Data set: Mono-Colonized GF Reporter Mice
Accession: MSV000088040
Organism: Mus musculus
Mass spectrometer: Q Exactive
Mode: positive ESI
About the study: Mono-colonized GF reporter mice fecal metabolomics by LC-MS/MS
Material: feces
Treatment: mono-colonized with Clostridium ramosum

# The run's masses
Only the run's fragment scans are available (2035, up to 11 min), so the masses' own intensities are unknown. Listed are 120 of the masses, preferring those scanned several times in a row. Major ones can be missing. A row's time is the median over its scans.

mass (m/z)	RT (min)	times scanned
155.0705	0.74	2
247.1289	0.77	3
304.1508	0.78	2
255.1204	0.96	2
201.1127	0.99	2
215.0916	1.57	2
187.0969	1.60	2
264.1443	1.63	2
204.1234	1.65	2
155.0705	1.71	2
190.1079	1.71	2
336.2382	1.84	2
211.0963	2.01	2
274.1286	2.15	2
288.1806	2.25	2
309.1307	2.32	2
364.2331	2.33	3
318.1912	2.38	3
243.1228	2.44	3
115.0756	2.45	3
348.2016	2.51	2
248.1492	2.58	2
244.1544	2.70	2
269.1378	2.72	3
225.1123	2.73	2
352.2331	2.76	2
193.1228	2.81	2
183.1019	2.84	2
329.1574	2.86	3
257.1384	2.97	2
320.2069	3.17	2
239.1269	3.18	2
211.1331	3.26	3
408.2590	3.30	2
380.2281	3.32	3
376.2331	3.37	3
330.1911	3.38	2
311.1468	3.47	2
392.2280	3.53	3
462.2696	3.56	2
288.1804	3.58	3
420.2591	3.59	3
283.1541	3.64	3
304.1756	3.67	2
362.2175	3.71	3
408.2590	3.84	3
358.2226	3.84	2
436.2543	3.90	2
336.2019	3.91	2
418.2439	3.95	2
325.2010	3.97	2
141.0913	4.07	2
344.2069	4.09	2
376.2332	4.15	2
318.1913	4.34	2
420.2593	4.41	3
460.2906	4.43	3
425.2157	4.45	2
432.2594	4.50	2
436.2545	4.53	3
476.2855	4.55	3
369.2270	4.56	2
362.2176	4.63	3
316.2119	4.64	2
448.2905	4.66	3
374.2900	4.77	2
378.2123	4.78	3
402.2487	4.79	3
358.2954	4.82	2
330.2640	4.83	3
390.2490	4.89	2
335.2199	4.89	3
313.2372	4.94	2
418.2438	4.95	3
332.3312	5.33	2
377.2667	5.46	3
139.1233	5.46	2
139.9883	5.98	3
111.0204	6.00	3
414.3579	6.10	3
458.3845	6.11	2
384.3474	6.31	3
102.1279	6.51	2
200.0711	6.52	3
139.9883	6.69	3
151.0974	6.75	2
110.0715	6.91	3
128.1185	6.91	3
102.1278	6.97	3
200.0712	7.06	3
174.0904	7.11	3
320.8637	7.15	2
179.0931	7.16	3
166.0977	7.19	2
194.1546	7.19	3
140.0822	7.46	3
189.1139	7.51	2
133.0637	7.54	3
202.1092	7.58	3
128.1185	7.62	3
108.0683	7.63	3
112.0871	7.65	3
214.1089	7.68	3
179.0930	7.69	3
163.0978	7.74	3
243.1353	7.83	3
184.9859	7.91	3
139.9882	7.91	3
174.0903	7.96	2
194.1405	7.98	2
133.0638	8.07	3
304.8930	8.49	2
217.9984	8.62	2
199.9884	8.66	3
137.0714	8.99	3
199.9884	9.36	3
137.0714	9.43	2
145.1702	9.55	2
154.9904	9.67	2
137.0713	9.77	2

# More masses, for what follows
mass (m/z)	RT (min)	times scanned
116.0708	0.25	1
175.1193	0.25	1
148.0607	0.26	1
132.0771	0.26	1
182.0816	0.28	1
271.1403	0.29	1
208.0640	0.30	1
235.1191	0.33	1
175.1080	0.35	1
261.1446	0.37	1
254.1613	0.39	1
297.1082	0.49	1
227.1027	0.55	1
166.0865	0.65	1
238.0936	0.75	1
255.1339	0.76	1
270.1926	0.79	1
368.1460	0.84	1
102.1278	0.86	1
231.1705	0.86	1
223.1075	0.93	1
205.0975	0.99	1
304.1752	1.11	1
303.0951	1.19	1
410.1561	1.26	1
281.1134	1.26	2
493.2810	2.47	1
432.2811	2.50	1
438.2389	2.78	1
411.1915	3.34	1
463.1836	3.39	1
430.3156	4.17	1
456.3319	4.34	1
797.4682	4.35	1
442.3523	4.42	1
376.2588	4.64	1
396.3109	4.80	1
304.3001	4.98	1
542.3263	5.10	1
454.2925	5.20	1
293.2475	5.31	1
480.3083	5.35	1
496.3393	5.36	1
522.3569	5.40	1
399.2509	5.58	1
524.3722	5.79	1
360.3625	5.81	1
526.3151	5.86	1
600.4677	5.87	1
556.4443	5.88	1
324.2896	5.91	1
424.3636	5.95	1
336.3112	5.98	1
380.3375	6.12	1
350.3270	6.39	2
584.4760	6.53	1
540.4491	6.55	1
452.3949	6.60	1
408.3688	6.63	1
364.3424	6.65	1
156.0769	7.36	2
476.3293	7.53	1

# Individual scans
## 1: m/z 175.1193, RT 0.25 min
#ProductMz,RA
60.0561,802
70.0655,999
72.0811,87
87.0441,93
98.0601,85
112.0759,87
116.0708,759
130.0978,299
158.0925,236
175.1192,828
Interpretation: [M+H]+ of Arginine (C6H14N4O2); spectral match. N=C(N)NCCCC(N)C(=O)O Stereochemistry is not determined.
Peak assignments:
  70.0655 C4H8N+
  72.0811 C4H10N+
  98.0601 C5H8NO+ loss of CH7N3O
  116.0708 C5H10NO2+ loss of CH5N3
  130.0978 C5H12N3O+ loss of CH3NO
  158.0925 C6H12N3O2+ loss of NH3
  175.1192 C6H15N4O2+ (precursor)

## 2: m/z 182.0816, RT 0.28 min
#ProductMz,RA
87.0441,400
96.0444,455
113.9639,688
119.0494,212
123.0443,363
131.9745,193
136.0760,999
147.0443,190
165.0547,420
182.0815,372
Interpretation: Tentatively Tyrosine, NC(Cc1ccc(O)cc1)C(=O)O (C9H11NO3, [M+H]+). (p = 0.67).
Candidates for C9H11NO3 [M+H]+, with the chance of each:
  Tyrosine, NC(Cc1ccc(O)cc1)C(=O)O: 0.67
  not listed: 0.33
Peak assignments:
  87.0441 C4H7O2+ loss of C5H5NO
  96.0444 C5H6NO+ loss of C4H6O2
  119.0494 C8H7O+ loss of CH5NO2
  123.0443 C7H7O2+ loss of C2H5NO
  136.0760 C8H10NO+ loss of CH2O2
  147.0443 C9H7O2+ loss of H2O + NH3
  165.0547 C9H9O3+ loss of NH3
  182.0815 C9H12NO3+ (precursor)

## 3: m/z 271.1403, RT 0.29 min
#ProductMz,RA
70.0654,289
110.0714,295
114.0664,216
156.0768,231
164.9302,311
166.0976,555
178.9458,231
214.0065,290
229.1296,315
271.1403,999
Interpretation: Tentatively CC(=O)NC(CCCNc1nc(O)c(C)[nH]1)C(=O)O (C11H18N4O4, [M+H]+). (p = 0.55). Likely class: Carboxylic acids and derivatives.
Candidates for C11H18N4O4 [M+H]+, with the chance of each:
  CC(=O)NC(CCCNc1nc(O)c(C)[nH]1)C(=O)O: 0.55
  not listed: 0.45
Peak assignments:
  70.0654 C4H8N+
  110.0714 C5H8N3+
  114.0664 C4H8N3O+
  156.0768 C6H10N3O2+
  166.0976 C8H12N3O+
  229.1296 C9H17N4O3+ loss of C2H2O
  271.1403 C11H19N4O4+ (precursor)

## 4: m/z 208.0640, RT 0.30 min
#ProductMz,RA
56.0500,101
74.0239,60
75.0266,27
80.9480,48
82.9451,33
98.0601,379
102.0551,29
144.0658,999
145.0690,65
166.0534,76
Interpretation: Tentatively N-Acetylmethionine sulfoxide, CC(=O)NC(CCS(C)=O)C(=O)O (C7H13NO4S, [M+H]+). (p = 0.66).
Candidates for C7H13NO4S [M+H]+, with the chance of each:
  N-Acetylmethionine sulfoxide, CC(=O)NC(CCS(C)=O)C(=O)O: 0.66
  not listed: 0.34
Peak assignments:
  56.0500 C3H6N+
  74.0239 C2H4NO2+
  98.0601 C5H8NO+
  144.0658 C6H10NO3+ loss of CH4OS
  166.0534 C5H12NO3S+ loss of C2H2O

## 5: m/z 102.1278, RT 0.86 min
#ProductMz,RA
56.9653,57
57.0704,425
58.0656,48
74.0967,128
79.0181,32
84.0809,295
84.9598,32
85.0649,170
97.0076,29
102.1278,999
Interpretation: Tentatively Triethylamine, CCN(CC)CC (C6H15N, [M+H]+). (p = 0.69).
Candidates for C6H15N [M+H]+, with the chance of each:
  Triethylamine, CCN(CC)CC: 0.69
  N,N-dimethylbutylamine, CCCCN(C)C: 0.03
  not listed: 0.28
Peak assignments:
  57.0704 C4H9+ loss of C2H7N
  58.0656 C3H8N+ loss of C3H8
  74.0967 C4H12N+ loss of C2H4
  102.1278 C6H16N+ (precursor)

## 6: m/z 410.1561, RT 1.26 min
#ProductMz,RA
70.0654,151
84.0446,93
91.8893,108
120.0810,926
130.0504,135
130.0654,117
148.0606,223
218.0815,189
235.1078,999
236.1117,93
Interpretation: Tentatively Asp-Phe-Glu, NC(CC(=O)O)C(=O)NC(Cc1ccccc1)C(=O)NC(CCC(=O)O)C(=O)O or a related isomer (C18H23N3O8, [M+H]+). (p = 0.61).
Peak assignments:
  70.0654 C4H8N+
  84.0446 C4H6NO+
  120.0810 C8H10N+
  130.0504 C5H8NO3+
  130.0654 C9H8N+
  148.0606 C5H10NO4+
  218.0815 C12H12NO3+
  235.1078 C12H15N2O3+

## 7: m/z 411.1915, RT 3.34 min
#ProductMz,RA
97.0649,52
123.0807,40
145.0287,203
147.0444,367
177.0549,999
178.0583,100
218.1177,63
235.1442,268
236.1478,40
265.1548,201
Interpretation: Likely COc1cc(C=CC(=O)NCCCCNC(=O)C=Cc2ccc(O)cc2)ccc1O (C23H26N2O5, [M+H]+). (p = 0.71).
Candidates for C23H26N2O5 [M+H]+, with the chance of each:
  COc1cc(C=CC(=O)NCCCCNC(=O)C=Cc2ccc(O)cc2)ccc1O: 0.71
  Coumaroyl feruloylputrescine, COc1cc(C=CC(=O)N(CCCCN)C(=O)C=Cc2ccc(O)cc2)ccc1O: 0.04
  not listed: 0.25
Peak assignments:
  97.0649 C6H9O+
  145.0287 C9H5O2+
  147.0444 C9H7O2+ coumaroyl acylium
  177.0549 C10H9O3+ feruloyl acylium
  218.1177 C13H16NO2+
  235.1442 C13H19N2O2+
  265.1548 C14H21N2O3+

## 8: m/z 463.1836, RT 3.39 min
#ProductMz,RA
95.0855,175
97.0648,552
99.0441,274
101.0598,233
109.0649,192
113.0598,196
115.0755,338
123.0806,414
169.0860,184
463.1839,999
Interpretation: Tentatively Diferuloyl putrescine, COc1cc(C=CC(=O)NCCCCNC(=O)C=Cc2ccc(O)c(OC)c2)ccc1O (C24H28N2O6, [M+Na]+). Another ion of the same compound would help confirm this. (p = 0.53).
Peak assignments:
  95.0855 C7H11+
  97.0648 C6H9O+
  99.0441 C5H7O2+
  101.0598 C5H9O2+
  109.0649 C7H9O+
  113.0598 C6H9O2+
  115.0755 C6H11O2+
  169.0860 C9H13O3+
  463.1839 C24H28N2NaO6+ (precursor)

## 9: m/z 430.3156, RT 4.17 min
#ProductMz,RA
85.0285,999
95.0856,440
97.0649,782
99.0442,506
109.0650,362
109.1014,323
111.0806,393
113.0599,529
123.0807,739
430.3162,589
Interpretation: Lipid: CAR 16:1;O2 (C23H43NO6, [M+H]+). The places of the oxygens and of any double bond are not determined.
Peak assignments:
  85.0285 C4H5O2+
  95.0856 C7H11+
  97.0649 C6H9O+
  99.0442 C5H7O2+
  109.0650 C7H9O+
  109.1014 C8H13+
  111.0806 C7H11O+
  113.0599 C6H9O2+
  430.3162 C23H44NO6+ (precursor)

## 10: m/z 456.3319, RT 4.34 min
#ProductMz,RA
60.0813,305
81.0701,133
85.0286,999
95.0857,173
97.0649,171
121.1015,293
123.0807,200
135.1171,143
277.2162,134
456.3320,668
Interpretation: acylcarnitine; CAR 18:2;O2; C25H45NO6; [M+H]+. Only the carbons, unsaturation and extra oxygens of the chain are known.
Peak assignments:
  60.0813 C3H10N+
  81.0701 C6H9+
  85.0286 C4H5O2+
  95.0857 C7H11+
  97.0649 C6H9O+
  135.1171 C10H15+
  277.2162 C18H29O2+
  456.3320 C25H46NO6+ (precursor)

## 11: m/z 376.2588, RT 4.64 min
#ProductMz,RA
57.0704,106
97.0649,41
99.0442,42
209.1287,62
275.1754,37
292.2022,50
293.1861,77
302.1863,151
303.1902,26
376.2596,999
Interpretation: Tentatively CC(C)(C)C(=O)Nc1cc(NC(=O)C(C)(C)C)cc(NC(=O)C(C)(C)C)c1 (C21H33N3O3, [M+H]+). (p = 0.57).
Candidates for C21H33N3O3 [M+H]+, with the chance of each:
  CC(C)(C)C(=O)Nc1cc(NC(=O)C(C)(C)C)cc(NC(=O)C(C)(C)C)c1: 0.57
  CC(C)(C)C(=O)Nc1cccc(NC(=O)C(C)(C)C)c1NC(=O)C(C)(C)C: 0.04
  not listed: 0.39
Peak assignments:
  57.0704 C4H9+
  97.0649 C6H9O+
  99.0442 C5H7O2+
  209.1287 C11H17N2O2+
  275.1754 C16H23N2O2+
  292.2022 C16H26N3O2+ loss of C5H8O
  293.1861 C16H25N2O3+ loss of C5H9N
  302.1863 C17H24N3O2+ loss of C4H10O
  376.2596 C21H34N3O3+ (precursor)

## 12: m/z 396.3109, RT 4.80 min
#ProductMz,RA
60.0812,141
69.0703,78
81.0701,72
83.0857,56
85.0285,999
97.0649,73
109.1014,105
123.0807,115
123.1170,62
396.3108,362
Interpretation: acylcarnitine; CAR 16:2; C23H41NO4; [M+H]+.
Peak assignments:
  60.0812 C3H10N+
  69.0703 C5H9+
  81.0701 C6H9+
  83.0857 C6H11+
  85.0285 C4H5O2+
  97.0649 C6H9O+
  109.1014 C8H13+
  123.1170 C9H15+
  396.3108 C23H42NO4+ (precursor)

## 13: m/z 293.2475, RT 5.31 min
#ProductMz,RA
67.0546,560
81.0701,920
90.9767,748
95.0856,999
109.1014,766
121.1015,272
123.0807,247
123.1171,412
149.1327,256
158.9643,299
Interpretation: A weak lead: FA 18:3 methyl ester, C19H32O2, [M+H]+. (p = 0.54).
Peak assignments:
  67.0546 C5H7+
  81.0701 C6H9+
  95.0856 C7H11+
  109.1014 C8H13+
  123.1171 C9H15+
  149.1327 C11H17+

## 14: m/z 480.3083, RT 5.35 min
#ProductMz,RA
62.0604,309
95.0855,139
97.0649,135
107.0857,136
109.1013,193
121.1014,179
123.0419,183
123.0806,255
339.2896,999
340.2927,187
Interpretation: LPE 18:1, C23H46NO7P, [M+H]+; lysophosphatidylethanolamine by its class-specific fragments.
Peak assignments:
  62.0604 C2H8NO+
  95.0855 C7H11+
  97.0649 C6H9O+
  107.0857 C8H11+
  109.1013 C8H13+
  339.2896 C21H39O3+

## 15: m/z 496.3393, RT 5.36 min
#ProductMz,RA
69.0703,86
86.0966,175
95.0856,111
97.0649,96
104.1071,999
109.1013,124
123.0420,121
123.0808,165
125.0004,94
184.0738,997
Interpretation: Fragments are those of a lysophosphatidylcholine. Mass fits LPC 16:0, C24H50NO7P, as [M+H]+.
Peak assignments:
  69.0703 C5H9+
  86.0966 C5H12N+
  95.0856 C7H11+
  97.0649 C6H9O+
  104.1071 C5H14NO+
  109.1013 C8H13+
  125.0004 C2H6O4P+
  184.0738 C5H15NO4P+

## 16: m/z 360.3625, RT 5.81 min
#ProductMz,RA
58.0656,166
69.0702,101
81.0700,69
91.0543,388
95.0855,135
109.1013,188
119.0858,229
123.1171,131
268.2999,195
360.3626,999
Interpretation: [M]+ of C25H46N; probably Cetalkonium, CCCCCCCCCCCCCCCC[N+](C)(C)Cc1ccccc1 or a near isomer. A better scan would help confirm this. (p = 0.72).
Peak assignments:
  58.0656 C3H8N+
  69.0702 C5H9+
  81.0700 C6H9+
  91.0543 C7H7+
  95.0855 C7H11+
  109.1013 C8H13+
  119.0858 C9H11+
  123.1171 C9H15+
  268.2999 C18H38N+ loss of C7H8
  360.3626 C25H46N+ (precursor)

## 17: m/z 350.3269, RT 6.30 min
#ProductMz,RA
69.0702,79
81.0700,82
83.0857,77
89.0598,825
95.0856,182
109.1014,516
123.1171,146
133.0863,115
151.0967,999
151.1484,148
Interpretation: Tentatively 2-[2-(2-tridecoxyethoxy)ethoxy]ethanol, CCCCCCCCCCCCCOCCOCCOCCO or a related isomer (C19H40O4, [M+NH4]+). (p = 0.51). Likely class: Organooxygen compounds.
Candidates for C19H40O4 [M+NH4]+, with the chance of each:
  2-[2-(2-tridecoxyethoxy)ethoxy]ethanol, CCCCCCCCCCCCCOCCOCCOCCO: 0.38
  2-[2-(2-tridecan-2-yloxyethoxy)ethoxy]ethanol, CCCCCCCCCCCC(C)OCCOCCOCCO: 0.05
  2-[2-[2-(11-methyldodecoxy)ethoxy]ethoxy]ethanol, CC(C)CCCCCCCCCCOCCOCCOCCO: 0.04
  not listed: 0.53
Peak assignments:
  69.0702 C5H9+
  81.0700 C6H9+
  83.0857 C6H11+
  95.0856 C7H11+
  109.1014 C8H13+
  123.1171 C9H15+
  151.0967 C6H15O4+
  151.1484 C11H19+

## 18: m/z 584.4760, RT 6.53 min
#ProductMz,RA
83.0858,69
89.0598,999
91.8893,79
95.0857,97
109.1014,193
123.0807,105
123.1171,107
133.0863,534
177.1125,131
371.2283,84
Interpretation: Tentatively CCCCCCCCCCCCCCOCCOCCOCCOCCOCCOCCOCCOCCO or a related isomer (C30H62O9, [M+NH4]+). (p = 0.53). Likely class: Organooxygen compounds.
Peak assignments:
  83.0858 C6H11+
  89.0598 C4H9O2+
  95.0857 C7H11+
  109.1014 C8H13+
  123.1171 C9H15+
  133.0863 C6H13O3+
  177.1125 C8H17O4+
  371.2283 C16H35O9+

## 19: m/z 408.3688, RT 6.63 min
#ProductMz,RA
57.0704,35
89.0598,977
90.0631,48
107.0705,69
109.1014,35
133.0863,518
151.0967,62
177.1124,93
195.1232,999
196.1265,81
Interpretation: Tentatively 2-[2-[2-(2-tetradecoxyethoxy)ethoxy]ethoxy]ethanol, CCCCCCCCCCCCCCOCCOCCOCCOCCO or a related isomer (C22H46O5, [M+NH4]+). (p = 0.63). Likely class: Organooxygen compounds.
Peak assignments:
  107.0705 C4H11O3+
  151.0967 C6H15O4+
  195.1232 C8H19O5+

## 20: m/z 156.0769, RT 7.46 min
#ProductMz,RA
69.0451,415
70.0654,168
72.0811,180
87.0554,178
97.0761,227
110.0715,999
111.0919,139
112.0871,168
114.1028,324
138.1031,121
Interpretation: Tentatively histidine, NC(Cc1c[nH]cn1)C(=O)O (C6H9N3O2, [M+H]+). (p = 0.63).
Candidates for C6H9N3O2 [M+H]+, with the chance of each:
  histidine, NC(Cc1c[nH]cn1)C(=O)O: 0.63
  not listed: 0.37
Peak assignments:
  69.0451 C3H5N2+ loss of C3H5NO2
  70.0654 C4H8N+ loss of C2H2N2O2
  72.0811 C4H10N+ loss of C2N2O2
  87.0554 C3H7N2O+ loss of C3H3NO
  97.0761 C5H9N2+ loss of CHNO2
  110.0715 C5H8N3+ loss of CH2O2
  112.0871 C5H10N3+ loss of CO2

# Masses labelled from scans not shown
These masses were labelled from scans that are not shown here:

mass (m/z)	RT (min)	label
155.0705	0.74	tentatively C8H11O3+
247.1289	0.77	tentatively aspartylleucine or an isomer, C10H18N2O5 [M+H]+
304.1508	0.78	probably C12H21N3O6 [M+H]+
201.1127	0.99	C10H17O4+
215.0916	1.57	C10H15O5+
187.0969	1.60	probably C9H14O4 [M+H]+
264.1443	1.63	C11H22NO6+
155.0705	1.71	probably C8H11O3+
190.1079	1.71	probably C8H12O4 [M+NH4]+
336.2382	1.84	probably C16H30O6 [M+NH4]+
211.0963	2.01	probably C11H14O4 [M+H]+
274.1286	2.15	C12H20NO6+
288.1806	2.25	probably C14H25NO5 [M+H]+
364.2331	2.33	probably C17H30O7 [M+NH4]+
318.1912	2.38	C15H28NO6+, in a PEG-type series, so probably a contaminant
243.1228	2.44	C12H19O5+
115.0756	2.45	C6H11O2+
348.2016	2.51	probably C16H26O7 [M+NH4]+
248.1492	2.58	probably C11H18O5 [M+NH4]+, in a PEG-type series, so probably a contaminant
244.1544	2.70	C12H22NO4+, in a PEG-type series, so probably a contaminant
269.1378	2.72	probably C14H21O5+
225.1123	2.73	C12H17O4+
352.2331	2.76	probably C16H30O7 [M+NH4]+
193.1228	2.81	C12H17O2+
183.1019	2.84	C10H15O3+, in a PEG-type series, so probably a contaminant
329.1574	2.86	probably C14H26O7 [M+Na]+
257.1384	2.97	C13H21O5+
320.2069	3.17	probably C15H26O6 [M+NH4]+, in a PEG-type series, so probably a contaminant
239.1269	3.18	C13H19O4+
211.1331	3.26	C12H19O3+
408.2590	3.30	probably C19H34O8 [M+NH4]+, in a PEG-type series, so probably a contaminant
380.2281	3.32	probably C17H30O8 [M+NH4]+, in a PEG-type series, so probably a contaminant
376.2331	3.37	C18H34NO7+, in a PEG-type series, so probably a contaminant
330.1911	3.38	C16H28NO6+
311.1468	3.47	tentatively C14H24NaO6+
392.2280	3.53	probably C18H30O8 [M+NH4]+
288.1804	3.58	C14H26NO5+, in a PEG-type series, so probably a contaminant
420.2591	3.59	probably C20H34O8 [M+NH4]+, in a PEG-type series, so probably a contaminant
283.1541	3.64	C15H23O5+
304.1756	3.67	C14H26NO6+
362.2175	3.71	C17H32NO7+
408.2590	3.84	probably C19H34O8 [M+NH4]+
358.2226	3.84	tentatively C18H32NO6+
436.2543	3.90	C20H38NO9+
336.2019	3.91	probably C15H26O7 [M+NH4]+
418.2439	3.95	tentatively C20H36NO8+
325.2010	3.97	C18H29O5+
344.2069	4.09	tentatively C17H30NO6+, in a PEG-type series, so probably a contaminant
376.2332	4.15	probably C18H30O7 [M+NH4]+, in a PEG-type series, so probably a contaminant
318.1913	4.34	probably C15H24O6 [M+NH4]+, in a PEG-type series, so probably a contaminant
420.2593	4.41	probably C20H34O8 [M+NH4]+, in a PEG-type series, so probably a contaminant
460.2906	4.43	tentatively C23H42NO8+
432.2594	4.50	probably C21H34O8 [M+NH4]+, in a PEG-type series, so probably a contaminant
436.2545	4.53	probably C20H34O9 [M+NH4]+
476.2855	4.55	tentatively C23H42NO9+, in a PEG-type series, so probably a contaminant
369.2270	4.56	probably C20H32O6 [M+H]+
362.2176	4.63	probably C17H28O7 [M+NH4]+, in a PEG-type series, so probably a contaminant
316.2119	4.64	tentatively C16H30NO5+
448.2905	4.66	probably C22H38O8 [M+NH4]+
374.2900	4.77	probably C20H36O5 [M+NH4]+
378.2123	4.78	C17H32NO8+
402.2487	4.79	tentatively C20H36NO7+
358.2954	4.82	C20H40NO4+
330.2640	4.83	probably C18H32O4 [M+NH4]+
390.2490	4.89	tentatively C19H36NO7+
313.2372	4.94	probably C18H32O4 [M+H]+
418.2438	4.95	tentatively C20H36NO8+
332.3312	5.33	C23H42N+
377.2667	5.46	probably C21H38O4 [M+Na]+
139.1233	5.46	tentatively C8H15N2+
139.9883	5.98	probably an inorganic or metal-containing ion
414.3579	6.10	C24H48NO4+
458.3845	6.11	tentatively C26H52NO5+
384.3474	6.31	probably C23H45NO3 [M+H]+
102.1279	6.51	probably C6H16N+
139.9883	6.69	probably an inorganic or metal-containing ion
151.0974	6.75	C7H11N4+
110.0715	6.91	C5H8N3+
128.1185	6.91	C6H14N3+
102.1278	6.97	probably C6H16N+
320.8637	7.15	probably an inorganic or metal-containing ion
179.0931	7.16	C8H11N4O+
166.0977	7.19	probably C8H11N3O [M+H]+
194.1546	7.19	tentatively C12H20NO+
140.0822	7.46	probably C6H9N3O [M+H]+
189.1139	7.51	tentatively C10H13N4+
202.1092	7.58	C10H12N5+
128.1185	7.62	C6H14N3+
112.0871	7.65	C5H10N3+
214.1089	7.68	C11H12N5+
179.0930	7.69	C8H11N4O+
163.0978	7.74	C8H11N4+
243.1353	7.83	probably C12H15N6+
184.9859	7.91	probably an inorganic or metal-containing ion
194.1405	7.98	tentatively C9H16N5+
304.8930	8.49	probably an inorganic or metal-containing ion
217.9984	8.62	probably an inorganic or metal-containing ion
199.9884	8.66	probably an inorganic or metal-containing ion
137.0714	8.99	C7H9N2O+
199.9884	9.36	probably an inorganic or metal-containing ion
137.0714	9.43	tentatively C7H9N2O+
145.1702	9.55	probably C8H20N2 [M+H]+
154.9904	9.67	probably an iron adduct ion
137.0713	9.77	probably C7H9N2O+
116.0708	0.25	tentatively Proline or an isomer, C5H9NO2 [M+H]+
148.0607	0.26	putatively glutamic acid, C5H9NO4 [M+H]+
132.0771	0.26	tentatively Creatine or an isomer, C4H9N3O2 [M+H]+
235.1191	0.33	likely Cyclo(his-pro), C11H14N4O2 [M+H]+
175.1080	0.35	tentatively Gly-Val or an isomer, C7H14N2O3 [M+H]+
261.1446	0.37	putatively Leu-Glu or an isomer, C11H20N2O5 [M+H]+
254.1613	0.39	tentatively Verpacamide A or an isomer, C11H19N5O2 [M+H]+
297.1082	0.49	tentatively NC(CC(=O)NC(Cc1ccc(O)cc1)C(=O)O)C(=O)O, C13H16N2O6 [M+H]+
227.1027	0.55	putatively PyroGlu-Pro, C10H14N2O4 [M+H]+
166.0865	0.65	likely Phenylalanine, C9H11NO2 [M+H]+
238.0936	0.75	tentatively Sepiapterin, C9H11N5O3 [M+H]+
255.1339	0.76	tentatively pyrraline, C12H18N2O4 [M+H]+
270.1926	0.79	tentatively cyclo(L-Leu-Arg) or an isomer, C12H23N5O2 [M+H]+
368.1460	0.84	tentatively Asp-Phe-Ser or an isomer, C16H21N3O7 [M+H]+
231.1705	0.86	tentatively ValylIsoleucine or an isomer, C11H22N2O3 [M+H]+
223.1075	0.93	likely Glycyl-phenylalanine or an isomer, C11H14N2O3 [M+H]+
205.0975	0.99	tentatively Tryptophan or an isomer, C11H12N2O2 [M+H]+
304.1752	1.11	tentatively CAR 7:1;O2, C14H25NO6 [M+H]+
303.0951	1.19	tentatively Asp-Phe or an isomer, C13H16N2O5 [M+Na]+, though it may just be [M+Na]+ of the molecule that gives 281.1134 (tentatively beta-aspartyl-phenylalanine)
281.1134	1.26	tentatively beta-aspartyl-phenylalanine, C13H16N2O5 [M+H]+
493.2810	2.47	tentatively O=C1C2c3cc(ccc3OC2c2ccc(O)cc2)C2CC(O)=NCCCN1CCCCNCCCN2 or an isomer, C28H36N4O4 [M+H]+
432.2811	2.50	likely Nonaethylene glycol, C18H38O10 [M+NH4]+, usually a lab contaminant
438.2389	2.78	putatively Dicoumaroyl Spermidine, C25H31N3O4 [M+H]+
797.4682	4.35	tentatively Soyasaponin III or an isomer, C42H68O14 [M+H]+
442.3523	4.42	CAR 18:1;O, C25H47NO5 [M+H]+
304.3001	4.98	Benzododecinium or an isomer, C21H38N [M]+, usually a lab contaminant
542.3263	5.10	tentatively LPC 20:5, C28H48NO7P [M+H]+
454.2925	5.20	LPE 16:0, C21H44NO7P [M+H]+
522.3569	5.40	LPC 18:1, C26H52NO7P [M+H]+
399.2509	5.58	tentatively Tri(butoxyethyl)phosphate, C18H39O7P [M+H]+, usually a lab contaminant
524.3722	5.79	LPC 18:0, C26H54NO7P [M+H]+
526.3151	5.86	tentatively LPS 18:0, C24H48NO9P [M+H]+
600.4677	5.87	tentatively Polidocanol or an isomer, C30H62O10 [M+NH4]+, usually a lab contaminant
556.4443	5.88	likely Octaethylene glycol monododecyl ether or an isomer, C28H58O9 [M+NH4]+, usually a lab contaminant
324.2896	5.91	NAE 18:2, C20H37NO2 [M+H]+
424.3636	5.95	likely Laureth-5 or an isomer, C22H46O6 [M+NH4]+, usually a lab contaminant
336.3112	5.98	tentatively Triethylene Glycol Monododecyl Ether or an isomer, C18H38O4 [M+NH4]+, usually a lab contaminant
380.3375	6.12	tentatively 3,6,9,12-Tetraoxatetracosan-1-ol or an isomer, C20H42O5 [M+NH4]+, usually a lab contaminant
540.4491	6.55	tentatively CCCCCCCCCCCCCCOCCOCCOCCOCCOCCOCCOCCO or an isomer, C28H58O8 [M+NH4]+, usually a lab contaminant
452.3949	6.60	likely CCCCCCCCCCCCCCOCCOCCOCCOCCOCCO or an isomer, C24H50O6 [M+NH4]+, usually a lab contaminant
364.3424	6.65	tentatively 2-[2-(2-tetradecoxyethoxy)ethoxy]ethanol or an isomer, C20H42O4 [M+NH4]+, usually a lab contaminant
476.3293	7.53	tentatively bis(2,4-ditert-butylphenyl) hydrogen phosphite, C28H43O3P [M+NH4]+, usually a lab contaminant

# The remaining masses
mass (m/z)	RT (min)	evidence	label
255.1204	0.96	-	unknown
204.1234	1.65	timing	probably [M+NH4]+ of the molecule that gives 187.0969 (C9H14O4)
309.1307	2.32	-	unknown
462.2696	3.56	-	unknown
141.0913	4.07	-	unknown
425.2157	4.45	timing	probably [M+Na]+ of the molecule that gives 420.2593 (C20H34O8), in a PEG-type series, so probably a contaminant
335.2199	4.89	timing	probably [M+Na]+ of the molecule that gives 313.2372 (C18H32O4)
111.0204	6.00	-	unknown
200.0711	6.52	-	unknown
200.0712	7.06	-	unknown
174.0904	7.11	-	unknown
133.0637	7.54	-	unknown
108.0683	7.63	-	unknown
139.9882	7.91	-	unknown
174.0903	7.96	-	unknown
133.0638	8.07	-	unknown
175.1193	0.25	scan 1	putatively Arginine, C6H14N4O2 [M+H]+
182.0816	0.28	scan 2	tentatively Tyrosine, C9H11NO3 [M+H]+
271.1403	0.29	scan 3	tentatively CC(=O)NC(CCCNc1nc(O)c(C)[nH]1)C(=O)O, C11H18N4O4 [M+H]+
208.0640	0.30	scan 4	tentatively N-Acetylmethionine sulfoxide, C7H13NO4S [M+H]+
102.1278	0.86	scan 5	tentatively Triethylamine, C6H15N [M+H]+, usually a lab contaminant
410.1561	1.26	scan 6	tentatively Asp-Phe-Glu or an isomer, C18H23N3O8 [M+H]+
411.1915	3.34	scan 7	likely COc1cc(C=CC(=O)NCCCCNC(=O)C=Cc2ccc(O)cc2)ccc1O, C23H26N2O5 [M+H]+
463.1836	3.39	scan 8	tentatively Diferuloyl putrescine, C24H28N2O6 [M+Na]+
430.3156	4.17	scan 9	CAR 16:1;O2, C23H43NO6 [M+H]+
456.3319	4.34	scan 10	CAR 18:2;O2, C25H45NO6 [M+H]+
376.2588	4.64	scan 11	tentatively CC(C)(C)C(=O)Nc1cc(NC(=O)C(C)(C)C)cc(NC(=O)C(C)(C)C)c1, C21H33N3O3 [M+H]+, usually a lab contaminant
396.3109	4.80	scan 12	CAR 16:2, C23H41NO4 [M+H]+
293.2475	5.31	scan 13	tentatively FA 18:3 methyl ester, C19H32O2 [M+H]+
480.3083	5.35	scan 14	LPE 18:1, C23H46NO7P [M+H]+
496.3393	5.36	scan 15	LPC 16:0, C24H50NO7P [M+H]+
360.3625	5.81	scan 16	likely Cetalkonium or an isomer, C25H46N [M]+, usually a lab contaminant
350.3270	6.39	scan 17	tentatively 2-[2-(2-tridecoxyethoxy)ethoxy]ethanol or an isomer, C19H40O4 [M+NH4]+, usually a lab contaminant
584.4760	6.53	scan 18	tentatively CCCCCCCCCCCCCCOCCOCCOCCOCCOCCOCCOCCOCCO or an isomer, C30H62O9 [M+NH4]+, usually a lab contaminant
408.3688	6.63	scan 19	tentatively 2-[2-[2-(2-tetradecoxyethoxy)ethoxy]ethoxy]ethanol or an isomer, C22H46O5 [M+NH4]+, usually a lab contaminant
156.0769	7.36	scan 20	tentatively histidine, C6H9N3O2 [M+H]+

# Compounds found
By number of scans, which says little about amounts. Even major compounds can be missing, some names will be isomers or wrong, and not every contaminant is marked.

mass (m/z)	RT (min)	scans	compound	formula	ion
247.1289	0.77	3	tentatively aspartylleucine or an isomer	C10H18N2O5	[M+H]+
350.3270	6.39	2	tentatively 2-[2-(2-tridecoxyethoxy)ethoxy]ethanol or an isomer, usually a lab contaminant	C19H40O4	[M+NH4]+
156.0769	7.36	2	tentatively histidine	C6H9N3O2	[M+H]+
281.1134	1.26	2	tentatively beta-aspartyl-phenylalanine	C13H16N2O5	[M+H]+
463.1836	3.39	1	tentatively Diferuloyl putrescine	C24H28N2O6	[M+Na]+
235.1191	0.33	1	likely Cyclo(his-pro)	C11H14N4O2	[M+H]+
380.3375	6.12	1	tentatively 3,6,9,12-Tetraoxatetracosan-1-ol or an isomer, usually a lab contaminant	C20H42O5	[M+NH4]+
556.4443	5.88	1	likely Octaethylene glycol monododecyl ether or an isomer, usually a lab contaminant	C28H58O9	[M+NH4]+
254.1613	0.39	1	tentatively Verpacamide A or an isomer	C11H19N5O2	[M+H]+
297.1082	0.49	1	tentatively NC(CC(=O)NC(Cc1ccc(O)cc1)C(=O)O)C(=O)O	C13H16N2O6	[M+H]+
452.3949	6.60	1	likely CCCCCCCCCCCCCCOCCOCCOCCOCCOCCO or an isomer, usually a lab contaminant	C24H50O6	[M+NH4]+
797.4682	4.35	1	tentatively Soyasaponin III or an isomer	C42H68O14	[M+H]+
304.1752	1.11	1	tentatively CAR 7:1;O2	C14H25NO6	[M+H]+
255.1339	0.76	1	tentatively pyrraline	C12H18N2O4	[M+H]+
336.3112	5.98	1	tentatively Triethylene Glycol Monododecyl Ether or an isomer, usually a lab contaminant	C18H38O4	[M+NH4]+
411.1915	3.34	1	likely COc1cc(C=CC(=O)NCCCCNC(=O)C=Cc2ccc(O)cc2)ccc1O	C23H26N2O5	[M+H]+
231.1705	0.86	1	tentatively ValylIsoleucine or an isomer	C11H22N2O3	[M+H]+
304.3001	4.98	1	Benzododecinium or an isomer, usually a lab contaminant	C21H38N	[M]+
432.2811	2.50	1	likely Nonaethylene glycol, usually a lab contaminant	C18H38O10	[M+NH4]+
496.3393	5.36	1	LPC 16:0	C24H50NO7P	[M+H]+
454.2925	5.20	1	LPE 16:0	C21H44NO7P	[M+H]+
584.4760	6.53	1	tentatively CCCCCCCCCCCCCCOCCOCCOCCOCCOCCOCCOCCOCCO or an isomer, usually a lab contaminant	C30H62O9	[M+NH4]+
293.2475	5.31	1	tentatively FA 18:3 methyl ester	C19H32O2	[M+H]+
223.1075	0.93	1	likely Glycyl-phenylalanine or an isomer	C11H14N2O3	[M+H]+
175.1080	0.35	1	tentatively Gly-Val or an isomer	C7H14N2O3	[M+H]+
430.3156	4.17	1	CAR 16:1;O2	C23H43NO6	[M+H]+
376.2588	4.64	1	tentatively CC(C)(C)C(=O)Nc1cc(NC(=O)C(C)(C)C)cc(NC(=O)C(C)(C)C)c1, usually a lab contaminant	C21H33N3O3	[M+H]+
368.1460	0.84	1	tentatively Asp-Phe-Ser or an isomer	C16H21N3O7	[M+H]+
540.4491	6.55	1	tentatively CCCCCCCCCCCCCCOCCOCCOCCOCCOCCOCCOCCO or an isomer, usually a lab contaminant	C28H58O8	[M+NH4]+
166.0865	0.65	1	likely Phenylalanine	C9H11NO2	[M+H]+
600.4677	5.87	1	tentatively Polidocanol or an isomer, usually a lab contaminant	C30H62O10	[M+NH4]+
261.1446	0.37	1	putatively Leu-Glu or an isomer	C11H20N2O5	[M+H]+
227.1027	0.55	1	putatively PyroGlu-Pro	C10H14N2O4	[M+H]+
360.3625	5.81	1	likely Cetalkonium or an isomer, usually a lab contaminant	C25H46N	[M]+
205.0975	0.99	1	tentatively Tryptophan or an isomer	C11H12N2O2	[M+H]+
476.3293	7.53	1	tentatively bis(2,4-ditert-butylphenyl) hydrogen phosphite, usually a lab contaminant	C28H43O3P	[M+NH4]+
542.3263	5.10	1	tentatively LPC 20:5	C28H48NO7P	[M+H]+
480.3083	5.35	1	LPE 18:1	C23H46NO7P	[M+H]+
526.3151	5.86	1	tentatively LPS 18:0	C24H48NO9P	[M+H]+
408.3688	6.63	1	tentatively 2-[2-[2-(2-tetradecoxyethoxy)ethoxy]ethoxy]ethanol or an isomer, usually a lab contaminant	C22H46O5	[M+NH4]+
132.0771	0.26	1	tentatively Creatine or an isomer	C4H9N3O2	[M+H]+
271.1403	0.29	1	tentatively CC(=O)NC(CCCNc1nc(O)c(C)[nH]1)C(=O)O	C11H18N4O4	[M+H]+
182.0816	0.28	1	tentatively Tyrosine	C9H11NO3	[M+H]+
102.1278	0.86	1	tentatively Triethylamine, usually a lab contaminant	C6H15N	[M+H]+
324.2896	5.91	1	NAE 18:2	C20H37NO2	[M+H]+
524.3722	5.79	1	LPC 18:0	C26H54NO7P	[M+H]+
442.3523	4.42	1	CAR 18:1;O	C25H47NO5	[M+H]+
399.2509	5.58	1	tentatively Tri(butoxyethyl)phosphate, usually a lab contaminant	C18H39O7P	[M+H]+
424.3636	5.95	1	likely Laureth-5 or an isomer, usually a lab contaminant	C22H46O6	[M+NH4]+
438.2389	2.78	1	putatively Dicoumaroyl Spermidine	C25H31N3O4	[M+H]+
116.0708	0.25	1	tentatively Proline or an isomer	C5H9NO2	[M+H]+
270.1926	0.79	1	tentatively cyclo(L-Leu-Arg) or an isomer	C12H23N5O2	[M+H]+
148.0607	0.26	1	putatively glutamic acid	C5H9NO4	[M+H]+
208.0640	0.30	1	tentatively N-Acetylmethionine sulfoxide	C7H13NO4S	[M+H]+
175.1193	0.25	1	putatively Arginine	C6H14N4O2	[M+H]+
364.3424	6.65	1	tentatively 2-[2-(2-tetradecoxyethoxy)ethoxy]ethanol or an isomer, usually a lab contaminant	C20H42O4	[M+NH4]+
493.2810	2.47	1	tentatively O=C1C2c3cc(ccc3OC2c2ccc(O)cc2)C2CC(O)=NCCCN1CCCCNCCCN2 or an isomer	C28H36N4O4	[M+H]+
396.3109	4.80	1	CAR 16:2	C23H41NO4	[M+H]+
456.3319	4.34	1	CAR 18:2;O2	C25H45NO6	[M+H]+
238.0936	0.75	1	tentatively Sepiapterin	C9H11N5O3	[M+H]+
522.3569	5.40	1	LPC 18:1	C26H52NO7P	[M+H]+
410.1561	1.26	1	tentatively Asp-Phe-Glu or an isomer	C18H23N3O8	[M+H]+